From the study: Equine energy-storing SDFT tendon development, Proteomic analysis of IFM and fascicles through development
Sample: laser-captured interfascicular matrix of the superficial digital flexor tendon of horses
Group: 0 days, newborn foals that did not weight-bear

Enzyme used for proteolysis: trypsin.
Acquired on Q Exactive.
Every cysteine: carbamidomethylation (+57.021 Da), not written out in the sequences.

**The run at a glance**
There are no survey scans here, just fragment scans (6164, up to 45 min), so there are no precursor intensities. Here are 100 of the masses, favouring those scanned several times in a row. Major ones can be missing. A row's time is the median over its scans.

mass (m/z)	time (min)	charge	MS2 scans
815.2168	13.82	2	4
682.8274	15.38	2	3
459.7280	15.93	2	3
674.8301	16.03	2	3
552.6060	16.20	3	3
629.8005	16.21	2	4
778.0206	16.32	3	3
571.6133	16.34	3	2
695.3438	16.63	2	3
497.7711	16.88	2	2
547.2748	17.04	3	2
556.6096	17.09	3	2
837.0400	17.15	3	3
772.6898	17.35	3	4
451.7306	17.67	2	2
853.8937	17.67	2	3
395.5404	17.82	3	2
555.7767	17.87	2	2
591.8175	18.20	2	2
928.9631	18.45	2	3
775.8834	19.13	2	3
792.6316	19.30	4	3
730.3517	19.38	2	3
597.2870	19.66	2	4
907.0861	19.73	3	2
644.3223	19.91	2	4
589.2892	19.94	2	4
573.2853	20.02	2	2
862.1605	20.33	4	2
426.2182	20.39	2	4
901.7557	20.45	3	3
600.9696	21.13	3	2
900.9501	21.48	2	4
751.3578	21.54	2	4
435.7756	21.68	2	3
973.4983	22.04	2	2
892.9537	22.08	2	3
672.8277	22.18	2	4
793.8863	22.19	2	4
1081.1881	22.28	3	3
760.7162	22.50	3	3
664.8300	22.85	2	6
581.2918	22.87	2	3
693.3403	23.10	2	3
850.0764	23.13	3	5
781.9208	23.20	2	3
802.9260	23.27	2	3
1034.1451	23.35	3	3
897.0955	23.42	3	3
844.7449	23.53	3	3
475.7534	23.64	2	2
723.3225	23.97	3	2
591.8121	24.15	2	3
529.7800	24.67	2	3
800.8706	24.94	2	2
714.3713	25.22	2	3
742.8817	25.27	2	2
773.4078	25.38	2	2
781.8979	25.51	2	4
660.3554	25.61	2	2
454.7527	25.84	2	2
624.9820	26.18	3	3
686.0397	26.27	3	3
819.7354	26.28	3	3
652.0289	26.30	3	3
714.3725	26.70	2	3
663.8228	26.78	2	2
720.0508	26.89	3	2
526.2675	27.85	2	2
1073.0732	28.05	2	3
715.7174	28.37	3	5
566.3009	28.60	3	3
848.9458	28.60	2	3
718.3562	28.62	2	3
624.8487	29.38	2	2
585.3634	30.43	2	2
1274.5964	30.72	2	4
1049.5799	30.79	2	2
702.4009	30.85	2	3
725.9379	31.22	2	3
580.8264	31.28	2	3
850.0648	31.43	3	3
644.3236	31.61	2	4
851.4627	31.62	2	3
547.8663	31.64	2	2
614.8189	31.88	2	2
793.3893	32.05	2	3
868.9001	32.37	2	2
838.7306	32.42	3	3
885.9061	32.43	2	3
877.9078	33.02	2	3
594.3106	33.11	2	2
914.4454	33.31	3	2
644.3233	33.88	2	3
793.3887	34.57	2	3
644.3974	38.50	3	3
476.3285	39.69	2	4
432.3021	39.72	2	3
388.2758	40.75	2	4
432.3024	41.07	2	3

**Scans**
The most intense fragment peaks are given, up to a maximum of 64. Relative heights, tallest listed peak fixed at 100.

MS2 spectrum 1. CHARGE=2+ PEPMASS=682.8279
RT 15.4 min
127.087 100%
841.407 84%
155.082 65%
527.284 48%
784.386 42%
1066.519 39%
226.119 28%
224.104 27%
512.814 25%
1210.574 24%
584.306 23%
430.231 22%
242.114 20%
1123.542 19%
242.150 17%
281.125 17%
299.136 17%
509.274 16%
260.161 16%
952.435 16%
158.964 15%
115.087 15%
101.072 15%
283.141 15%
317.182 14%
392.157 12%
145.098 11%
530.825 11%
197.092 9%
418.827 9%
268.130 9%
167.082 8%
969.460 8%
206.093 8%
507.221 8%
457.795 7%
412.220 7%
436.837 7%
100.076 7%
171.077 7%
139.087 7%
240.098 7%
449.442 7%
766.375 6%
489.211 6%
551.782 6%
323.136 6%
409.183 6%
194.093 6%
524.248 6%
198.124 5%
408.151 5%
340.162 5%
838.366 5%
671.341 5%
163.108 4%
Rank 1: GPSGPQGP(ox)SGPP(ox)GP(ox)K, moderate, 75%
Source protein: Collagen type I alpha 1 chain (COL1A1, A0A9L0RB71), if the peptide is right
Fragment assignments: 101.072: Imm-Q, 127.087: a2, 155.082: b2, 171.077: internal GP(ox), 198.124: internal PQ-CO, 224.104: b3-H2O, 226.119: internal PQ, 242.114: b3, 242.150: y2-H2O, 260.161: y2, 268.130: internal GPP(ox), 281.125: b4-H2O, 283.141: internal GPQ, 299.136: b4, 317.182: y3, 340.162: internal GPQG, 412.220: y4-H2O, 430.231: y4, 507.221: b6-NH3, 524.248: b6, 527.284: y5, 584.306: y6, 671.341: y7, 766.375: y8-H2O, 784.386: y8, 838.366: b10, 841.407: y9, 952.435: y10-NH3, 969.460: y10, 1066.519: y11, 1123.542: y12, 1210.574: y13

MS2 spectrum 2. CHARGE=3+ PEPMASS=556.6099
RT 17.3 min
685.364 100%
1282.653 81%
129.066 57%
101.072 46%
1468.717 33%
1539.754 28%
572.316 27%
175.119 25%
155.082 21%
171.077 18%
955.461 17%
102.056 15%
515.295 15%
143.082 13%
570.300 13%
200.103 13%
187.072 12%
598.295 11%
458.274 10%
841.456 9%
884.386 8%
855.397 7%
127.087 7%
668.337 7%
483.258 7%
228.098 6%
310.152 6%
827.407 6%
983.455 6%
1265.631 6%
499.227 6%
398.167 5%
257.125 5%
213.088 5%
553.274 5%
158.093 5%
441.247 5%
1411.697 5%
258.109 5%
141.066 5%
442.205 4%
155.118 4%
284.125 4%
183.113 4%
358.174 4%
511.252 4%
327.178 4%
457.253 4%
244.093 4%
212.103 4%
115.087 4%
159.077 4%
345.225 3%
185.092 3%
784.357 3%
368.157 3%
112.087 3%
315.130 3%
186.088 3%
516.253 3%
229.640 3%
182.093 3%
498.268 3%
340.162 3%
Rank 1: GAAGEP(ox)GRDGVP(ox)GGP(ox)GIR, moderate, 70%
Source protein: Collagen type III alpha 1 chain (COL3A1, A0A9L0T3T3), if the peptide is right
Fragment assignments: 101.072: a2, 102.056: Imm-E, 112.087: Imm-R-NH3, 115.087: internal AA-CO, 129.066: b2, 143.082: internal AA, 158.093: y1-NH3, 159.077: internal GE-CO, 171.077: internal P(ox)G, 175.119: y1, 182.093: b3-H2O, 187.072: internal GE, 200.103: b3, 228.098: internal P(ox)GG, 229.640: y4++, 257.125: b4, 258.109: internal AGE, 327.178: internal P(ox)GR, 345.225: y3, 368.157: b5-H2O, 398.167: internal P(ox)GGP(ox)G, 441.247: y4-NH3, 442.205: internal P(ox)GRD, 458.274: y4, 498.268: y5-NH3, 499.227: internal P(ox)GRDG, 511.252: internal P(ox)GGP(ox)GI, 515.295: y5, 572.316: y6, 598.295: internal P(ox)GRDGV, 668.337: y7-NH3, 685.364: y7, 841.456: y9, 884.386: b10, 955.461: a11, 983.455: b11, 1265.631: y13-NH3, 1282.653: y13, 1411.697: y14, 1468.717: y15, 1539.754: y16

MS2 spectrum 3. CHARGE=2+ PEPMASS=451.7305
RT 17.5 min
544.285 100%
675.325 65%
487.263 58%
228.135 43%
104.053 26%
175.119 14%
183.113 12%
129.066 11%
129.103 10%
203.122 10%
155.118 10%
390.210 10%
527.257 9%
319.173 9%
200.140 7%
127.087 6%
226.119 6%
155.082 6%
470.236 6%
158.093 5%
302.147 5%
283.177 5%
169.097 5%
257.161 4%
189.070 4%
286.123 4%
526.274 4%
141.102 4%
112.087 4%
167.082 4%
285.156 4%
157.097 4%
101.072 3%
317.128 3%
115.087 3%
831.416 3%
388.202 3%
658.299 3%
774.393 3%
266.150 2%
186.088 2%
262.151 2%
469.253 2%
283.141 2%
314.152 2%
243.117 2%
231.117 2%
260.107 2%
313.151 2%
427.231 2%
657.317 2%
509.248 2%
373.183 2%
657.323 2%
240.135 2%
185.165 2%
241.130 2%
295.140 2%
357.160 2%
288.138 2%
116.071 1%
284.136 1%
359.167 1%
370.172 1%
Rank 1: AGVMGPAGSR, very high, 99%
Source protein: Collagen type I alpha 2 chain (COL1A2, F6RTI8)
Fragment assignments: 101.072: a2, 104.053: Imm-M, 112.087: Imm-R-NH3, 127.087: internal GP-CO, 129.066: b2, 129.103: internal GV-CO, 141.102: internal PA-CO, 155.082: internal GP, 157.097: internal GV, 158.093: y1-NH3, 169.097: internal PA, 175.119: y1, 189.070: internal MG, 200.140: a3, 203.122: internal VM-CO, 226.119: internal GPA, 228.135: b3, 231.117: internal VM, 262.151: y2, 283.141: internal GPAG, 286.123: internal MGP, 288.138: internal GVM, 302.147: y3-NH3, 313.151: internal PAGS, 319.173: y3, 357.160: internal MGPA, 373.183: y4-NH3, 390.210: y4, 469.253: y5-H2O, 470.236: y5-NH3, 487.263: y5, 526.274: y6-H2O, 527.257: y6-NH3, 544.285: y6, 657.317: y7-H2O, 658.299: y7-NH3, 675.325: y7, 774.393: y8, 831.416: y9

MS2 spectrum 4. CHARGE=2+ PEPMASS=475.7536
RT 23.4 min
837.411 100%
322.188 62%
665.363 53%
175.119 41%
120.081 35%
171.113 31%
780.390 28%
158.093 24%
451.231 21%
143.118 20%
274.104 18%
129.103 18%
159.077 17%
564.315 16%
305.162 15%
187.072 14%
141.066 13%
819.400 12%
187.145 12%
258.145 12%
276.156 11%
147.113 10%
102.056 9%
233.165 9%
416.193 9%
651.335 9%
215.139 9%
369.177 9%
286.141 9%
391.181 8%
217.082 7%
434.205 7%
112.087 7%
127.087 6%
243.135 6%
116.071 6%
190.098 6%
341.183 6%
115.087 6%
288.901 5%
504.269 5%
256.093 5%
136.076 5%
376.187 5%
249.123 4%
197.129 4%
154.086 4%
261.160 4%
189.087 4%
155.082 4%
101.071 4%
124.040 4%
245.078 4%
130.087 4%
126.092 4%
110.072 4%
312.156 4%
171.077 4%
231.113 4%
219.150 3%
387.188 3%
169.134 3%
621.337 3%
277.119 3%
Rank 1: IGDTIEFR, very high, 99%
Source protein: NADH-cytochrome b5 reductase (CYB5R3, A0A9L0SKQ3)
Fragment assignments: 102.056: Imm-E, 112.087: Imm-R-NH3, 120.081: Imm-F, 143.118: a2, 158.093: y1-NH3, 171.113: b2, 175.119: y1, 187.145: internal TI-CO, 189.087: internal DT-CO, 197.129: internal TI-H2O, 215.139: internal TI, 217.082: internal DT, 243.135: internal IE, 249.123: internal EF-CO, 256.093: internal GDT-H2O, 258.145: a3, 274.104: internal GDT, 277.119: internal EF, 286.141: b3, 305.162: y2-NH3, 322.188: y2, 369.177: b4-H2O, 387.188: b4, 434.205: y3-NH3, 451.231: y3, 564.315: y4, 665.363: y5, 780.390: y6, 819.400: y7-H2O, 837.411: y7

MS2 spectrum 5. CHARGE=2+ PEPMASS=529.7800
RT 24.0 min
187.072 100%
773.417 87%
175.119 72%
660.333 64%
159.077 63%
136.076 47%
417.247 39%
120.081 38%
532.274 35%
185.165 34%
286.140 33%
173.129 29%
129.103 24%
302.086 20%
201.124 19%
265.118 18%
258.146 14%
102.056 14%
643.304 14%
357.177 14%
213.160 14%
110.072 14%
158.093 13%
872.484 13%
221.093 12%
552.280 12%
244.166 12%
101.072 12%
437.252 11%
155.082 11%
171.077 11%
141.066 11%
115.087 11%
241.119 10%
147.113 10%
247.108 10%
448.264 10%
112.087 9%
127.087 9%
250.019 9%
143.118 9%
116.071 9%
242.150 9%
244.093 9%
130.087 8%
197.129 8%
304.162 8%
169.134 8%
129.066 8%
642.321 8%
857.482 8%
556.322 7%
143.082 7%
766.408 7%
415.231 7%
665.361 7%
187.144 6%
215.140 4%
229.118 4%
Rank 1: DAVIQDLER, very high, 99%
Source protein: Palladin (PALLD, A0A3Q2HKA8)
Fragment assignments: 101.072: Imm-Q, 102.056: Imm-E, 112.087: Imm-R-NH3, 158.093: y1-NH3, 159.077: a2, 175.119: y1, 185.165: internal VI-CO, 187.072: b2, 201.124: internal DL-CO, 213.160: internal VI, 229.118: internal DL, 242.150: internal IQ, 244.093: internal QD, 258.146: a3, 286.140: b3, 304.162: y2, 357.177: internal IQD, 417.247: y3, 532.274: y4, 643.304: y5-NH3, 660.333: y5, 773.417: y6, 872.484: y7

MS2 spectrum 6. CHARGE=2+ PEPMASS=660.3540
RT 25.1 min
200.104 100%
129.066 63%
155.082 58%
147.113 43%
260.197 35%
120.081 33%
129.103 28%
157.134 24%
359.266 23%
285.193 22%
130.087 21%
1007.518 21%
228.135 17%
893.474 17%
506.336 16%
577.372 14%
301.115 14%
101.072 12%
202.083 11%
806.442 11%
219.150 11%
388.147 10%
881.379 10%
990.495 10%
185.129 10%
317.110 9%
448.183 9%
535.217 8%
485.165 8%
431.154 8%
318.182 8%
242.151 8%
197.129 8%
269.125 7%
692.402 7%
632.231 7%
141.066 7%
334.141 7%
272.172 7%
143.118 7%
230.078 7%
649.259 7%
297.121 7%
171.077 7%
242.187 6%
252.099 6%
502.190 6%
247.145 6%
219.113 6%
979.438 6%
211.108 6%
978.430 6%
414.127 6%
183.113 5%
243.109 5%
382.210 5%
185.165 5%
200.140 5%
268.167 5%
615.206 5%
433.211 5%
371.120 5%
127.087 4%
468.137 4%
Rank 1: AGALNSNDAFVLK, very high, 99%
Source protein: Gelsolin (GSN, Q28372)
Fragment assignments: 101.072: a2, 120.081: Imm-F, 129.066: b2, 129.103: y1-H2O, 130.087: y1-NH3, 147.113: y1, 157.134: internal AL-CO, 185.129: internal AL, 200.104: b3, 200.140: internal LN-CO, 202.083: internal NS, 219.113: internal AF, 219.150: internal FV-CO, 228.135: internal LN, 230.078: internal ND, 242.151: internal GAL, 242.187: y2-H2O, 247.145: internal FV, 260.197: y2, 301.115: internal NDA, 317.110: internal SND, 318.182: internal AFV, 334.141: internal DAF, 359.266: y3, 388.147: internal SNDA, 431.154: internal NSND, 433.211: internal DAFV, 448.183: internal NDAF, 506.336: y4, 577.372: y5, 692.402: y6, 806.442: y7, 893.474: y8, 990.495: y9-NH3, 1007.518: y9

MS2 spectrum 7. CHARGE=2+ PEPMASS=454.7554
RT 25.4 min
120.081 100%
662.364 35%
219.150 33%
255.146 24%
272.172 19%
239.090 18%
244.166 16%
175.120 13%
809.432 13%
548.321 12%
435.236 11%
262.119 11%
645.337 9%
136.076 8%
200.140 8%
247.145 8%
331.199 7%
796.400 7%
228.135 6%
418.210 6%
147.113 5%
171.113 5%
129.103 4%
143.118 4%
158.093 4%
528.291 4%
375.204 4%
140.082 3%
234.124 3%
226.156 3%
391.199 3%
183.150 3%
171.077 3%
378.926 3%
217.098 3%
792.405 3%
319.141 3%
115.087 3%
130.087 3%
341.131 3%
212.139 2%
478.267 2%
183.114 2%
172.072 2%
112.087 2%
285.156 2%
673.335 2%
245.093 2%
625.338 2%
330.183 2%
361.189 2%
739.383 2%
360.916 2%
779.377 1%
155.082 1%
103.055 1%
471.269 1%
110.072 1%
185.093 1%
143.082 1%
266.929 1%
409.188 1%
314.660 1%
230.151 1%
Rank 1: VFNLYPR, very high, 99%
Source protein: Dihydropyrimidinase-related protein 2 (DPYSL2, A0A9L0SPS8)
Fragment assignments: 112.087: Imm-R-NH3, 120.081: Imm-F, 136.076: Imm-Y, 158.093: y1-NH3, 175.120: y1, 200.140: internal NL-CO, 219.150: a2, 228.135: internal NL, 234.124: internal FN-CO, 247.145: b2, 255.146: y2-NH3, 262.119: internal FN, 272.172: y2, 361.189: b3, 375.204: internal FNL, 391.199: internal NLY, 418.210: y3-NH3, 435.236: y3, 548.321: y4, 645.337: y5-NH3, 662.364: y5, 792.405: y6-NH3, 809.432: y6

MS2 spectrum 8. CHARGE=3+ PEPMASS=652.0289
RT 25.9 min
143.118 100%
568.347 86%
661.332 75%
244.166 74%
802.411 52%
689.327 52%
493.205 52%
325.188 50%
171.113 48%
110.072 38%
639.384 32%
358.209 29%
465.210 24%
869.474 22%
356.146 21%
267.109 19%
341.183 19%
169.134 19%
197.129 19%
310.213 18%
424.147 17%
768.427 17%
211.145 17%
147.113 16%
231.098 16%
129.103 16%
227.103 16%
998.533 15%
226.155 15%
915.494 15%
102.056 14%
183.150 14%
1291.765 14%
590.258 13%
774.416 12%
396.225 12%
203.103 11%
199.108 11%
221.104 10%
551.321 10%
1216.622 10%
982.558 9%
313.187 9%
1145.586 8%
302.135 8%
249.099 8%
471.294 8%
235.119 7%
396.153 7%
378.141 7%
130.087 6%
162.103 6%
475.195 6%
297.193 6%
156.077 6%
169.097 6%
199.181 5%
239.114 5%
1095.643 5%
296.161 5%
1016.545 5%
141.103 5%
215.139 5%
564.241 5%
Rank 1: VAPEEHPVLLTEAPLNPK, high, 95%
Source protein: Actin, cytoplasmic 1 (ACTB, P60708)
Fragment assignments: 102.056: Imm-E, 110.072: Imm-H, 129.103: y1-H2O, 130.087: y1-NH3, 141.103: internal AP-CO, 143.118: a2, 147.113: y1, 169.097: internal AP, 169.134: internal PV-CO, 171.113: b2, 183.150: internal PL-CO, 197.129: internal PV, 199.108: internal PE-CO, 203.103: internal TE-CO, 211.145: internal PL, 215.139: internal LT, 226.155: y2-H2O, 227.103: internal PE, 231.098: internal TE, 235.119: internal HP, 239.114: internal EH-CO, 244.166: y2, 249.099: internal EH-H2O, 267.109: internal EH, 302.135: internal TEA, 310.213: internal PVL, 325.188: internal PLN, 341.183: y3-NH3, 356.146: internal PEE, 358.209: y3, 378.141: internal EEH-H2O, 396.153: internal EEH, 396.225: internal APLN, 471.294: y4, 493.205: internal PEEH, 551.321: y5-NH3, 568.347: y5, 590.258: internal PEEHP, 639.384: y6, 689.327: internal PEEHPV, 768.427: y7, 869.474: y8, 982.558: y9, 1095.643: y10, 1291.765: y12

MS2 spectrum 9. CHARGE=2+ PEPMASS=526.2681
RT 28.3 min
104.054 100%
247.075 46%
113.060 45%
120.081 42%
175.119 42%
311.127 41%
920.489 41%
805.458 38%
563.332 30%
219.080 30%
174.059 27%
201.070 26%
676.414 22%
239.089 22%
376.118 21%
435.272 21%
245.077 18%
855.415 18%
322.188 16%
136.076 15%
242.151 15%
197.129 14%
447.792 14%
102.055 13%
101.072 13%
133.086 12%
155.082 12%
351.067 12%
Rank 1: MDELQLFR, very high, 99%
Source protein: Transitional endoplasmic reticulum ATPase (VCP, A0A3Q2HWP9)
Fragment assignments: 101.072: Imm-Q, 102.055: Imm-E, 104.054: Imm-M, 120.081: Imm-F, 175.119: y1, 219.080: a2, 242.151: internal LQ, 245.077: internal DE, 247.075: b2, 322.188: y2, 376.118: b3, 435.272: y3, 563.332: y4, 676.414: y5, 805.458: y6, 920.489: y7

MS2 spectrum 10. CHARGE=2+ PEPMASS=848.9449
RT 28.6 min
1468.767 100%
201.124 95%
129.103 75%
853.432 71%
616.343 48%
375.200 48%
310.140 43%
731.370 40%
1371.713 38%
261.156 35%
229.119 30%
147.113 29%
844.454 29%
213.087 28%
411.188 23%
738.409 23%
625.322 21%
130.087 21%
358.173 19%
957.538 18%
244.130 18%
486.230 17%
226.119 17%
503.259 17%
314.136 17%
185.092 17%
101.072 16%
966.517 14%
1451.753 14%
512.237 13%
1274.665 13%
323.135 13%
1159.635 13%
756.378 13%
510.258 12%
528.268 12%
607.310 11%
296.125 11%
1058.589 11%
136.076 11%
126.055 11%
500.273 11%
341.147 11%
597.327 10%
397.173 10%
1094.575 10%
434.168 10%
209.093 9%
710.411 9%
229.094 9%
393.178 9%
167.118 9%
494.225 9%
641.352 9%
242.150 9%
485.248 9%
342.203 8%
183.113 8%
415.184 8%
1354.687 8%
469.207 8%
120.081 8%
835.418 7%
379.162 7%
Rank 1: DLPPDTTLLDLQNNK, very high, 99%
Source protein: Decorin (DCN, O46542)
Fragment assignments: 101.072: Imm-Q, 129.103: y1-H2O, 130.087: y1-NH3, 147.113: y1, 185.092: internal PD-CO, 201.124: a2, 213.087: internal PD, 229.094: internal NN, 229.119: b2, 242.150: internal LQ, 244.130: y2-NH3, 261.156: y2, 296.125: internal PDT-H2O, 310.140: internal PPD, 314.136: internal PDT, 342.203: internal LLD, 358.173: y3-NH3, 375.200: y3, 411.188: internal PPDT, 415.184: internal PDTT, 485.248: y4-H2O, 486.230: y4-NH3, 503.259: y4, 512.237: internal PPDTT, 528.268: internal PDTTL, 616.343: y5, 625.322: internal PPDTTL, 641.352: internal PDTTLL, 731.370: y6, 835.418: b8-H2O, 844.454: y7, 853.432: b8, 957.538: y8, 966.517: b9, 1058.589: y9, 1159.635: y10, 1274.665: y11, 1354.687: y12-NH3, 1371.713: y12, 1451.753: y13-NH3, 1468.767: y13

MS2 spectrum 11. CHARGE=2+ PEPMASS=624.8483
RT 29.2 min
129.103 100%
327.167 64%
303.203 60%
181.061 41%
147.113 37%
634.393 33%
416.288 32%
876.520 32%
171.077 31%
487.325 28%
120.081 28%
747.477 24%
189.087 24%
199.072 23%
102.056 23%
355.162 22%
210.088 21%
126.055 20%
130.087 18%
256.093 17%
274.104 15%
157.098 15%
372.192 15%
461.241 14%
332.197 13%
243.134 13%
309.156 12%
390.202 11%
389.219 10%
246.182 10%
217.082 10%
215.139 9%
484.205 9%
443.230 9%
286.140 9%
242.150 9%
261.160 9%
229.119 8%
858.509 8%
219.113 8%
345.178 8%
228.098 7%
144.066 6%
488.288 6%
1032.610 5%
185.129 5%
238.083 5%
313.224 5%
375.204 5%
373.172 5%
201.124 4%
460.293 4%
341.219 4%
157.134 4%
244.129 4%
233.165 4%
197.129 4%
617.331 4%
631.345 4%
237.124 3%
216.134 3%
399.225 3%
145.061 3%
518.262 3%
Rank 1: ESGVELFAIGVK, very high, 99%
Source protein: Collagen alpha-1(XIV) chain (COL14A1, A0A9L0RD15)
Fragment assignments: 102.056: a1, 120.081: Imm-F, 129.103: y1-H2O, 130.087: y1-NH3, 145.061: internal SG, 147.113: y1, 157.098: internal GV, 157.134: internal AI-CO, 185.129: internal AI, 189.087: a2, 199.072: b2-H2O, 201.124: internal VE-CO, 215.139: internal EL-CO, 217.082: b2, 219.113: internal FA, 229.119: internal VE, 233.165: internal LF-CO, 242.150: internal AIG, 243.134: internal EL, 244.129: internal SGV, 246.182: y2, 256.093: b3-H2O, 261.160: internal LF, 274.104: b3, 286.140: internal GVE, 303.203: y3, 332.197: internal LFA, 341.219: internal AIGV, 345.178: a4, 355.162: b4-H2O, 372.192: internal ELF-H2O, 373.172: b4, 389.219: internal FAIG, 390.202: internal ELF, 399.225: internal GVEL, 416.288: y4, 461.241: internal ELFA, 484.205: b5-H2O, 487.325: y5, 634.393: y6, 747.477: y7, 858.509: y8-H2O, 876.520: y8, 1032.610: y10

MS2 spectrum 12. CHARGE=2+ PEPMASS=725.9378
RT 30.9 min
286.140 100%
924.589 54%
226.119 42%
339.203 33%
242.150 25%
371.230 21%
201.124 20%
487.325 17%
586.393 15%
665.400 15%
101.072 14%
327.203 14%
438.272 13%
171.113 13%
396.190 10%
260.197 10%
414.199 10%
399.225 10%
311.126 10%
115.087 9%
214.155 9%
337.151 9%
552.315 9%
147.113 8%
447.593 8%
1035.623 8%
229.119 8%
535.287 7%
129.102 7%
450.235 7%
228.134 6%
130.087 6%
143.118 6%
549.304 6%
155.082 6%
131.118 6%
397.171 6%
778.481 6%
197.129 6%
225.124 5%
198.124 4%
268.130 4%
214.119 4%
Rank 1: IGDLQPQIVNLLK, very high, 99%
Source protein: Collagen alpha-3(VI) chain (COL6A3, A0A5F5PTP6)
Fragment assignments: 101.072: Imm-Q, 129.102: y1-H2O, 130.087: y1-NH3, 143.118: a2, 147.113: y1, 171.113: b2, 198.124: internal QP-CO, 201.124: internal DL-CO, 214.119: internal VN, 214.155: internal LQ-CO, 226.119: internal QP, 228.134: internal NL, 229.119: internal DL, 242.150: internal LQ, 260.197: y2, 268.130: b3-H2O, 286.140: b3, 327.203: internal IVN, 339.203: internal LQP, 371.230: a4, 399.225: b4, 414.199: internal GDLQ, 438.272: internal PQIV, 487.325: y4, 552.315: internal PQIVN, 586.393: y5, 665.400: internal PQIVNL, 924.589: y8, 1035.623: y9-NH3

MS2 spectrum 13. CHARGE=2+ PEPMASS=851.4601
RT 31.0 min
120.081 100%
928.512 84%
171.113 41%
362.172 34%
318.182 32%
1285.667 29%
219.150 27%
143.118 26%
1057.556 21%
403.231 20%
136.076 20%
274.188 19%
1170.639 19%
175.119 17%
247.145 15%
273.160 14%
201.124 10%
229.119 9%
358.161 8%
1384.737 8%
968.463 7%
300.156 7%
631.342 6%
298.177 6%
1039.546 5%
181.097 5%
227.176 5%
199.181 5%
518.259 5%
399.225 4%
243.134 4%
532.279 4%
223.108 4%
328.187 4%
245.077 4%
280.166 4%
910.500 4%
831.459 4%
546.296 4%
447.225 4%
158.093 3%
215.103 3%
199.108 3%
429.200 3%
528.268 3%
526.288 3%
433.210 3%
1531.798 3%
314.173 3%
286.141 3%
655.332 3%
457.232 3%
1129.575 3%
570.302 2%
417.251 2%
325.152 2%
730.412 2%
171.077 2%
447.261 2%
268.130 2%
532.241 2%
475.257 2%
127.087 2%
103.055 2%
Rank 1: AVFVDLEPTVIDEVR, very high, 99%
Source protein: Tubulin alpha chain (TUBA1A, A0A3Q2GY21)
Fragment assignments: 120.081: Imm-F, 143.118: a2, 158.093: y1-NH3, 171.113: b2, 175.119: y1, 181.097: internal PT-H2O, 199.108: internal PT, 201.124: internal TV, 215.103: internal VD, 219.150: internal VF-CO, 229.119: internal DL, 243.134: internal LE, 245.077: internal DE, 247.145: internal VF, 274.188: y2, 280.166: internal PTV-H2O, 298.177: internal PTV, 318.182: b3, 328.187: internal VDL, 358.161: internal DLE, 362.172: internal FVD, 403.231: y3, 417.251: b4, 457.232: internal VDLE, 475.257: internal FVDL, 518.259: y4, 526.288: internal PTVID, 532.279: b5, 631.342: y5, 655.332: internal PTVIDE, 730.412: y6, 831.459: y7, 910.500: y8-H2O, 928.512: y8, 1039.546: y9-H2O, 1057.556: y9, 1170.639: y10, 1285.667: y11, 1384.737: y12, 1531.798: y13

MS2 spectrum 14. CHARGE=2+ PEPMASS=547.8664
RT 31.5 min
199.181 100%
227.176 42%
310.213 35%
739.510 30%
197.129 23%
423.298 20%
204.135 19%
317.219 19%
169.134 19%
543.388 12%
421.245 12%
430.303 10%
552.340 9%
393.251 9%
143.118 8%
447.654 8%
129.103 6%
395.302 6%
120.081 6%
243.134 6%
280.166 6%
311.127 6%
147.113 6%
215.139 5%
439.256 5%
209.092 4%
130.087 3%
Rank 1: LLEPVLLLGK, very high, 99%
Source protein: Small ribosomal subunit protein uS9 (RPS16, F6Q4A3)
Fragment assignments: 129.103: y1-H2O, 130.087: y1-NH3, 147.113: y1, 169.134: internal PV-CO, 197.129: internal PV, 199.181: a2, 204.135: y2, 215.139: internal LE-CO, 227.176: b2, 243.134: internal LE, 310.213: internal PVL, 317.219: y3, 423.298: internal PVLL, 430.303: y4, 439.256: internal LEPV, 543.388: y5, 552.340: b5, 739.510: y7

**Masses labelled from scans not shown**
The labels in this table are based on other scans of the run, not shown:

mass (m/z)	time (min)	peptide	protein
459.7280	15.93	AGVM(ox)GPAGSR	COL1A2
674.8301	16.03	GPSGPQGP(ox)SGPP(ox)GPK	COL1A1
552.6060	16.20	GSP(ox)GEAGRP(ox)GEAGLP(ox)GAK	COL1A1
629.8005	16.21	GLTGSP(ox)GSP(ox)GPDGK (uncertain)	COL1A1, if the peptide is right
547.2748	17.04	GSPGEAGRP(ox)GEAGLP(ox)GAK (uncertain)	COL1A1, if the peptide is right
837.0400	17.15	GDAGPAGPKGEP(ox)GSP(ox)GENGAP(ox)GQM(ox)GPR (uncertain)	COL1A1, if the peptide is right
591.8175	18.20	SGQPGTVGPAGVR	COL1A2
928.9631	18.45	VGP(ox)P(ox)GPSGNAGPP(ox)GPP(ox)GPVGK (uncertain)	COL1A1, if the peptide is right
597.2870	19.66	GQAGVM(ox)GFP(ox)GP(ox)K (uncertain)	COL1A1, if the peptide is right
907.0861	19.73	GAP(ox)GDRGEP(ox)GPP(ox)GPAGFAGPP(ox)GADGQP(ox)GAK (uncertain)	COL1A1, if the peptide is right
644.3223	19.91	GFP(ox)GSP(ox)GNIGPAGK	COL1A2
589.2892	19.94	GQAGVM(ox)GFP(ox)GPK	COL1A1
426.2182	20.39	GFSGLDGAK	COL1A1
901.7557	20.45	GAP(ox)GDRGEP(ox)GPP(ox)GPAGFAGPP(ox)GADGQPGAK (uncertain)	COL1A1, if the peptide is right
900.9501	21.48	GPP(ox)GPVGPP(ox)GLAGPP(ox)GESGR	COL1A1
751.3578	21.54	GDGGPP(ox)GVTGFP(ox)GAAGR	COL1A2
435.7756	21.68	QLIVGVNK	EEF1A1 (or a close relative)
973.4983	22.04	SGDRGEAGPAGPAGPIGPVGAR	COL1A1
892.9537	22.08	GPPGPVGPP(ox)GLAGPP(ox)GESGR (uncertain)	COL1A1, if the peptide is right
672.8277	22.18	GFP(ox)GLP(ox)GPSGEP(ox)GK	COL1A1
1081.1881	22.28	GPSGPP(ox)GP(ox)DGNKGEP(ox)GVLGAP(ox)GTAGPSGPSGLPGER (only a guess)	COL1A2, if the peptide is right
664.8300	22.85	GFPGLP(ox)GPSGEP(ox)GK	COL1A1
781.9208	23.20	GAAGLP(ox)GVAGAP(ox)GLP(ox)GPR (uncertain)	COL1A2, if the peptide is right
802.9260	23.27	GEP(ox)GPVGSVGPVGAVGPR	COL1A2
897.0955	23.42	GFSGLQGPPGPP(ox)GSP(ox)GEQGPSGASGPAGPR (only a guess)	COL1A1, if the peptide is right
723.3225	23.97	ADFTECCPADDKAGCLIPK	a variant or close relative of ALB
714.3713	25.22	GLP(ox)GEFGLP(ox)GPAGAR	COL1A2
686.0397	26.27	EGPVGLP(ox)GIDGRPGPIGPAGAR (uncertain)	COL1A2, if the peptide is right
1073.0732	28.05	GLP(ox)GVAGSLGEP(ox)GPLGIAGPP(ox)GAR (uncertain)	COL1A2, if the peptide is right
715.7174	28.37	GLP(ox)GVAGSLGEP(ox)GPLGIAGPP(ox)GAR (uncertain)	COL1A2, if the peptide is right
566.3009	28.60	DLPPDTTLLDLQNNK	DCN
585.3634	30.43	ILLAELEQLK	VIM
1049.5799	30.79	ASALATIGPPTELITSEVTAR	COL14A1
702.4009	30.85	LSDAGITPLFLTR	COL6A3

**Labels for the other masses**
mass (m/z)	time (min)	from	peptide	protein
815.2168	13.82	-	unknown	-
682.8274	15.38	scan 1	GPSGPQGP(ox)SGPP(ox)GP(ox)K (uncertain)	COL1A1, if the peptide is right
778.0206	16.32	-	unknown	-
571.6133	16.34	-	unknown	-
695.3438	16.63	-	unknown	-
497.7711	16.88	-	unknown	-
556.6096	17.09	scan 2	GAAGEP(ox)GRDGVP(ox)GGP(ox)GIR (uncertain)	COL3A1, if the peptide is right
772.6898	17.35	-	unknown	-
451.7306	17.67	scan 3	AGVMGPAGSR	COL1A2
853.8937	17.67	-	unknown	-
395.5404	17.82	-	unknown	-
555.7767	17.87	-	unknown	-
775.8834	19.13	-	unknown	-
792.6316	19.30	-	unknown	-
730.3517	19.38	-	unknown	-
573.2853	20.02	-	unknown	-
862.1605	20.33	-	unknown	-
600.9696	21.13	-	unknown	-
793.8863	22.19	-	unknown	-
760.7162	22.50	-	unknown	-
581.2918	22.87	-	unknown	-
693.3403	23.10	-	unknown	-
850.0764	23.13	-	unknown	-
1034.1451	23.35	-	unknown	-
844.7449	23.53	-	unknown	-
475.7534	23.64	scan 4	IGDTIEFR	CYB5R3
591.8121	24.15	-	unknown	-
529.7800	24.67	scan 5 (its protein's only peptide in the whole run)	DAVIQDLER	PALLD (rests on one peptide)
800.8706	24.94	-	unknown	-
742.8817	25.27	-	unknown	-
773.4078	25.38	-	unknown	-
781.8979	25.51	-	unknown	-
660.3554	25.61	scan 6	AGALNSNDAFVLK	GSN
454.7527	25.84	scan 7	VFNLYPR	DPYSL2
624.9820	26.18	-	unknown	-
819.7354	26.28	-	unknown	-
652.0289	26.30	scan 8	VAPEEHPVLLTEAPLNPK	ACTB
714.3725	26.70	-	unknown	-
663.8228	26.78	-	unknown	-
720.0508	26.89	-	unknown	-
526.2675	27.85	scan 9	MDELQLFR	VCP
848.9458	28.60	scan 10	DLPPDTTLLDLQNNK	DCN
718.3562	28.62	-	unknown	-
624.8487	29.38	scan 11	ESGVELFAIGVK	COL14A1
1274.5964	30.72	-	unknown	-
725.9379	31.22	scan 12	IGDLQPQIVNLLK	COL6A3
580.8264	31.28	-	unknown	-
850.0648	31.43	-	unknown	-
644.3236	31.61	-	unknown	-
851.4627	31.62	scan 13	AVFVDLEPTVIDEVR	TUBA1A
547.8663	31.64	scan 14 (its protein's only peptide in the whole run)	LLEPVLLLGK	RPS16 (rests on one peptide)
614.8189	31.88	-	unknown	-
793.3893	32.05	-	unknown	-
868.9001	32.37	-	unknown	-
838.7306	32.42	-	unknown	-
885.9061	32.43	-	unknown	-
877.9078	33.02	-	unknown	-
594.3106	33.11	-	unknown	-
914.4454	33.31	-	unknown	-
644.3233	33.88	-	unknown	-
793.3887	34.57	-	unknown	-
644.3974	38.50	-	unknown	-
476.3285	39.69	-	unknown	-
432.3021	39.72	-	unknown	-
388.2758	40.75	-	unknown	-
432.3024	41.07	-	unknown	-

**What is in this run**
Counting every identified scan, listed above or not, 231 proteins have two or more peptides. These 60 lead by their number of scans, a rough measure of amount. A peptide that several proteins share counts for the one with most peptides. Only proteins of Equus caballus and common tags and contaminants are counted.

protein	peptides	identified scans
Collagen type I alpha 1 chain (COL1A1, A0A9L0RB71)	55	231
Collagen type I alpha 2 chain (COL1A2, F6RTI8)	51	129
Collagen alpha-3(VI) chain (COL6A3, A0A5F5PTP6)	69	91
Collagen type III alpha 1 chain (COL3A1, A0A9L0T3T3)	42	80
Fibrillin-1 (FBN1, F7CKI7)	54	63
Filamin A (FLNA, F7BH02)	56	62
Collagen alpha-1(XII) chain (COL12A1, A0A3Q2HPX3)	48	56
Actin, cytoplasmic 1 (ACTB, P60708)	28	56
Collagen alpha-1(XIV) chain (COL14A1, A0A9L0RD15)	37	53
Vimentin (VIM, F7B5C4)	36	53
AHNAK nucleoprotein (AHNAK, A0A3Q2HJF2)	51	51
Myosin-11 (MYH11, A0A9L0RC69)	39	41
Myosin-9 (MYH9, F6X485)	30	40
Prelamin-A/C (LMNA, A0A9L0R6R8)	32	37
Plectin (PLEC, A0A9L0RSR0)	35	36
Basement membrane-specific heparan sulfate proteoglycan core protein (HSPG2, F7C0I7)	33	35
Albumin (ALB, P35747)	29	34
Fibronectin (FN1, Q28377)	25	27
F-actin cross-linking protein (ACTN4, A0A3Q2I5S8)	25	27
Annexin (ANXA2, A0A9L0RJG1)	19	26
Collagen alpha-2(VI) chain (COL6A2, A0A9L0T114)	20	24
Cartilage oligomeric matrix protein (COMP, F6U3D3)	14	19
Keratin, type II cytoskeletal 1 (KRT1, P04264, Homo sapiens), a common contaminant	17	18
Decorin (DCN, O46542)	11	18
Laminin subunit beta 2 (LAMB2, F7BK38)	16	17
Vinculin (VCL, A0A9L0RX02)	16	17
Spectrin alpha chain, non-erythrocytic 1 (SPTAN1, F6UPM7)	16	17
Laminin subunit gamma-1 (LAMC1, F7CV04)	14	16
Collagen alpha-1(VI) chain (COL6A1, A0A3Q2KM06)	13	16
Tubulin beta chain (TUBB, A0A3Q2HLJ4)	12	16
Caveolae associated protein 1 (CAVIN1, F7CS30)	10	15
Transgelin (SIDT2, A0A5F5PZ70)	9	14
Fibromodulin (FMOD, A2Q126)	6	14
Tropomyosin alpha-4 chain (TPM4, P02561)	13	13
Keratin, type I cytoskeletal 10 (KRT10, P13645, Homo sapiens), a common contaminant	12	13
Unconventional myosin-Ic (MYO1C, A0A9L0TIM7)	12	13
Pyruvate kinase (PKM, A0A3Q2I196)	11	13
Desmin (DES, A0A3Q2LUC4)	11	13
Fibulin-5 (FBLN5, A0A3Q2HNH8)	10	13
Serotransferrin (TF, P27425)	11	12
Annexin A1 (ANXA1, Q8HZM6)	11	12
Talin 1 (TLN1, A0A9L0T6A2)	11	12
Nidogen-1 (NID1, F6XH19)	11	12
Keratin, type I cytoskeletal 9 (KRT9, P35527, Homo sapiens), a common contaminant	9	12
Tubulin alpha chain (TUBA1A, A0A3Q2GY21)	9	12
Heat shock protein family A (Hsp70) member 1B (HSPA1B, A0A9L0T578)	9	12
Histone H2B (H2AC8, A0A9L0R2L2)	8	12
Mimecan (OGN, F6PVJ6)	10	11
Caldesmon 1 (CALD1, A0A3Q2HWP2)	10	11
Tropomyosin alpha-4 chain (TPM2, F7A281)	10	11
Spectrin beta chain (SPTBN1, F6UM00)	9	10
ATP synthase subunit alpha (ATP5F1A, F6XUJ2)	9	10
H1.2 linker histone, cluster member (H1-2, A0A9L0RHQ8)	9	10
Hemoglobin subunit beta (HBB, P02062)	6	10
Histone H4 (A0A9L0RSJ9)	5	10
Serpin family F member 1 (SERPINF1, A0A9L0TIY3)	9	9
Glyceraldehyde-3-phosphate dehydrogenase (GAPDH, A0A9L0SCR2)	9	9
Gelsolin (GSN, Q28372)	7	9
Purine nucleoside phosphorylase (LOC100072592, F7AZD1)	6	9
Biglycan (BGN, O46403)	8	8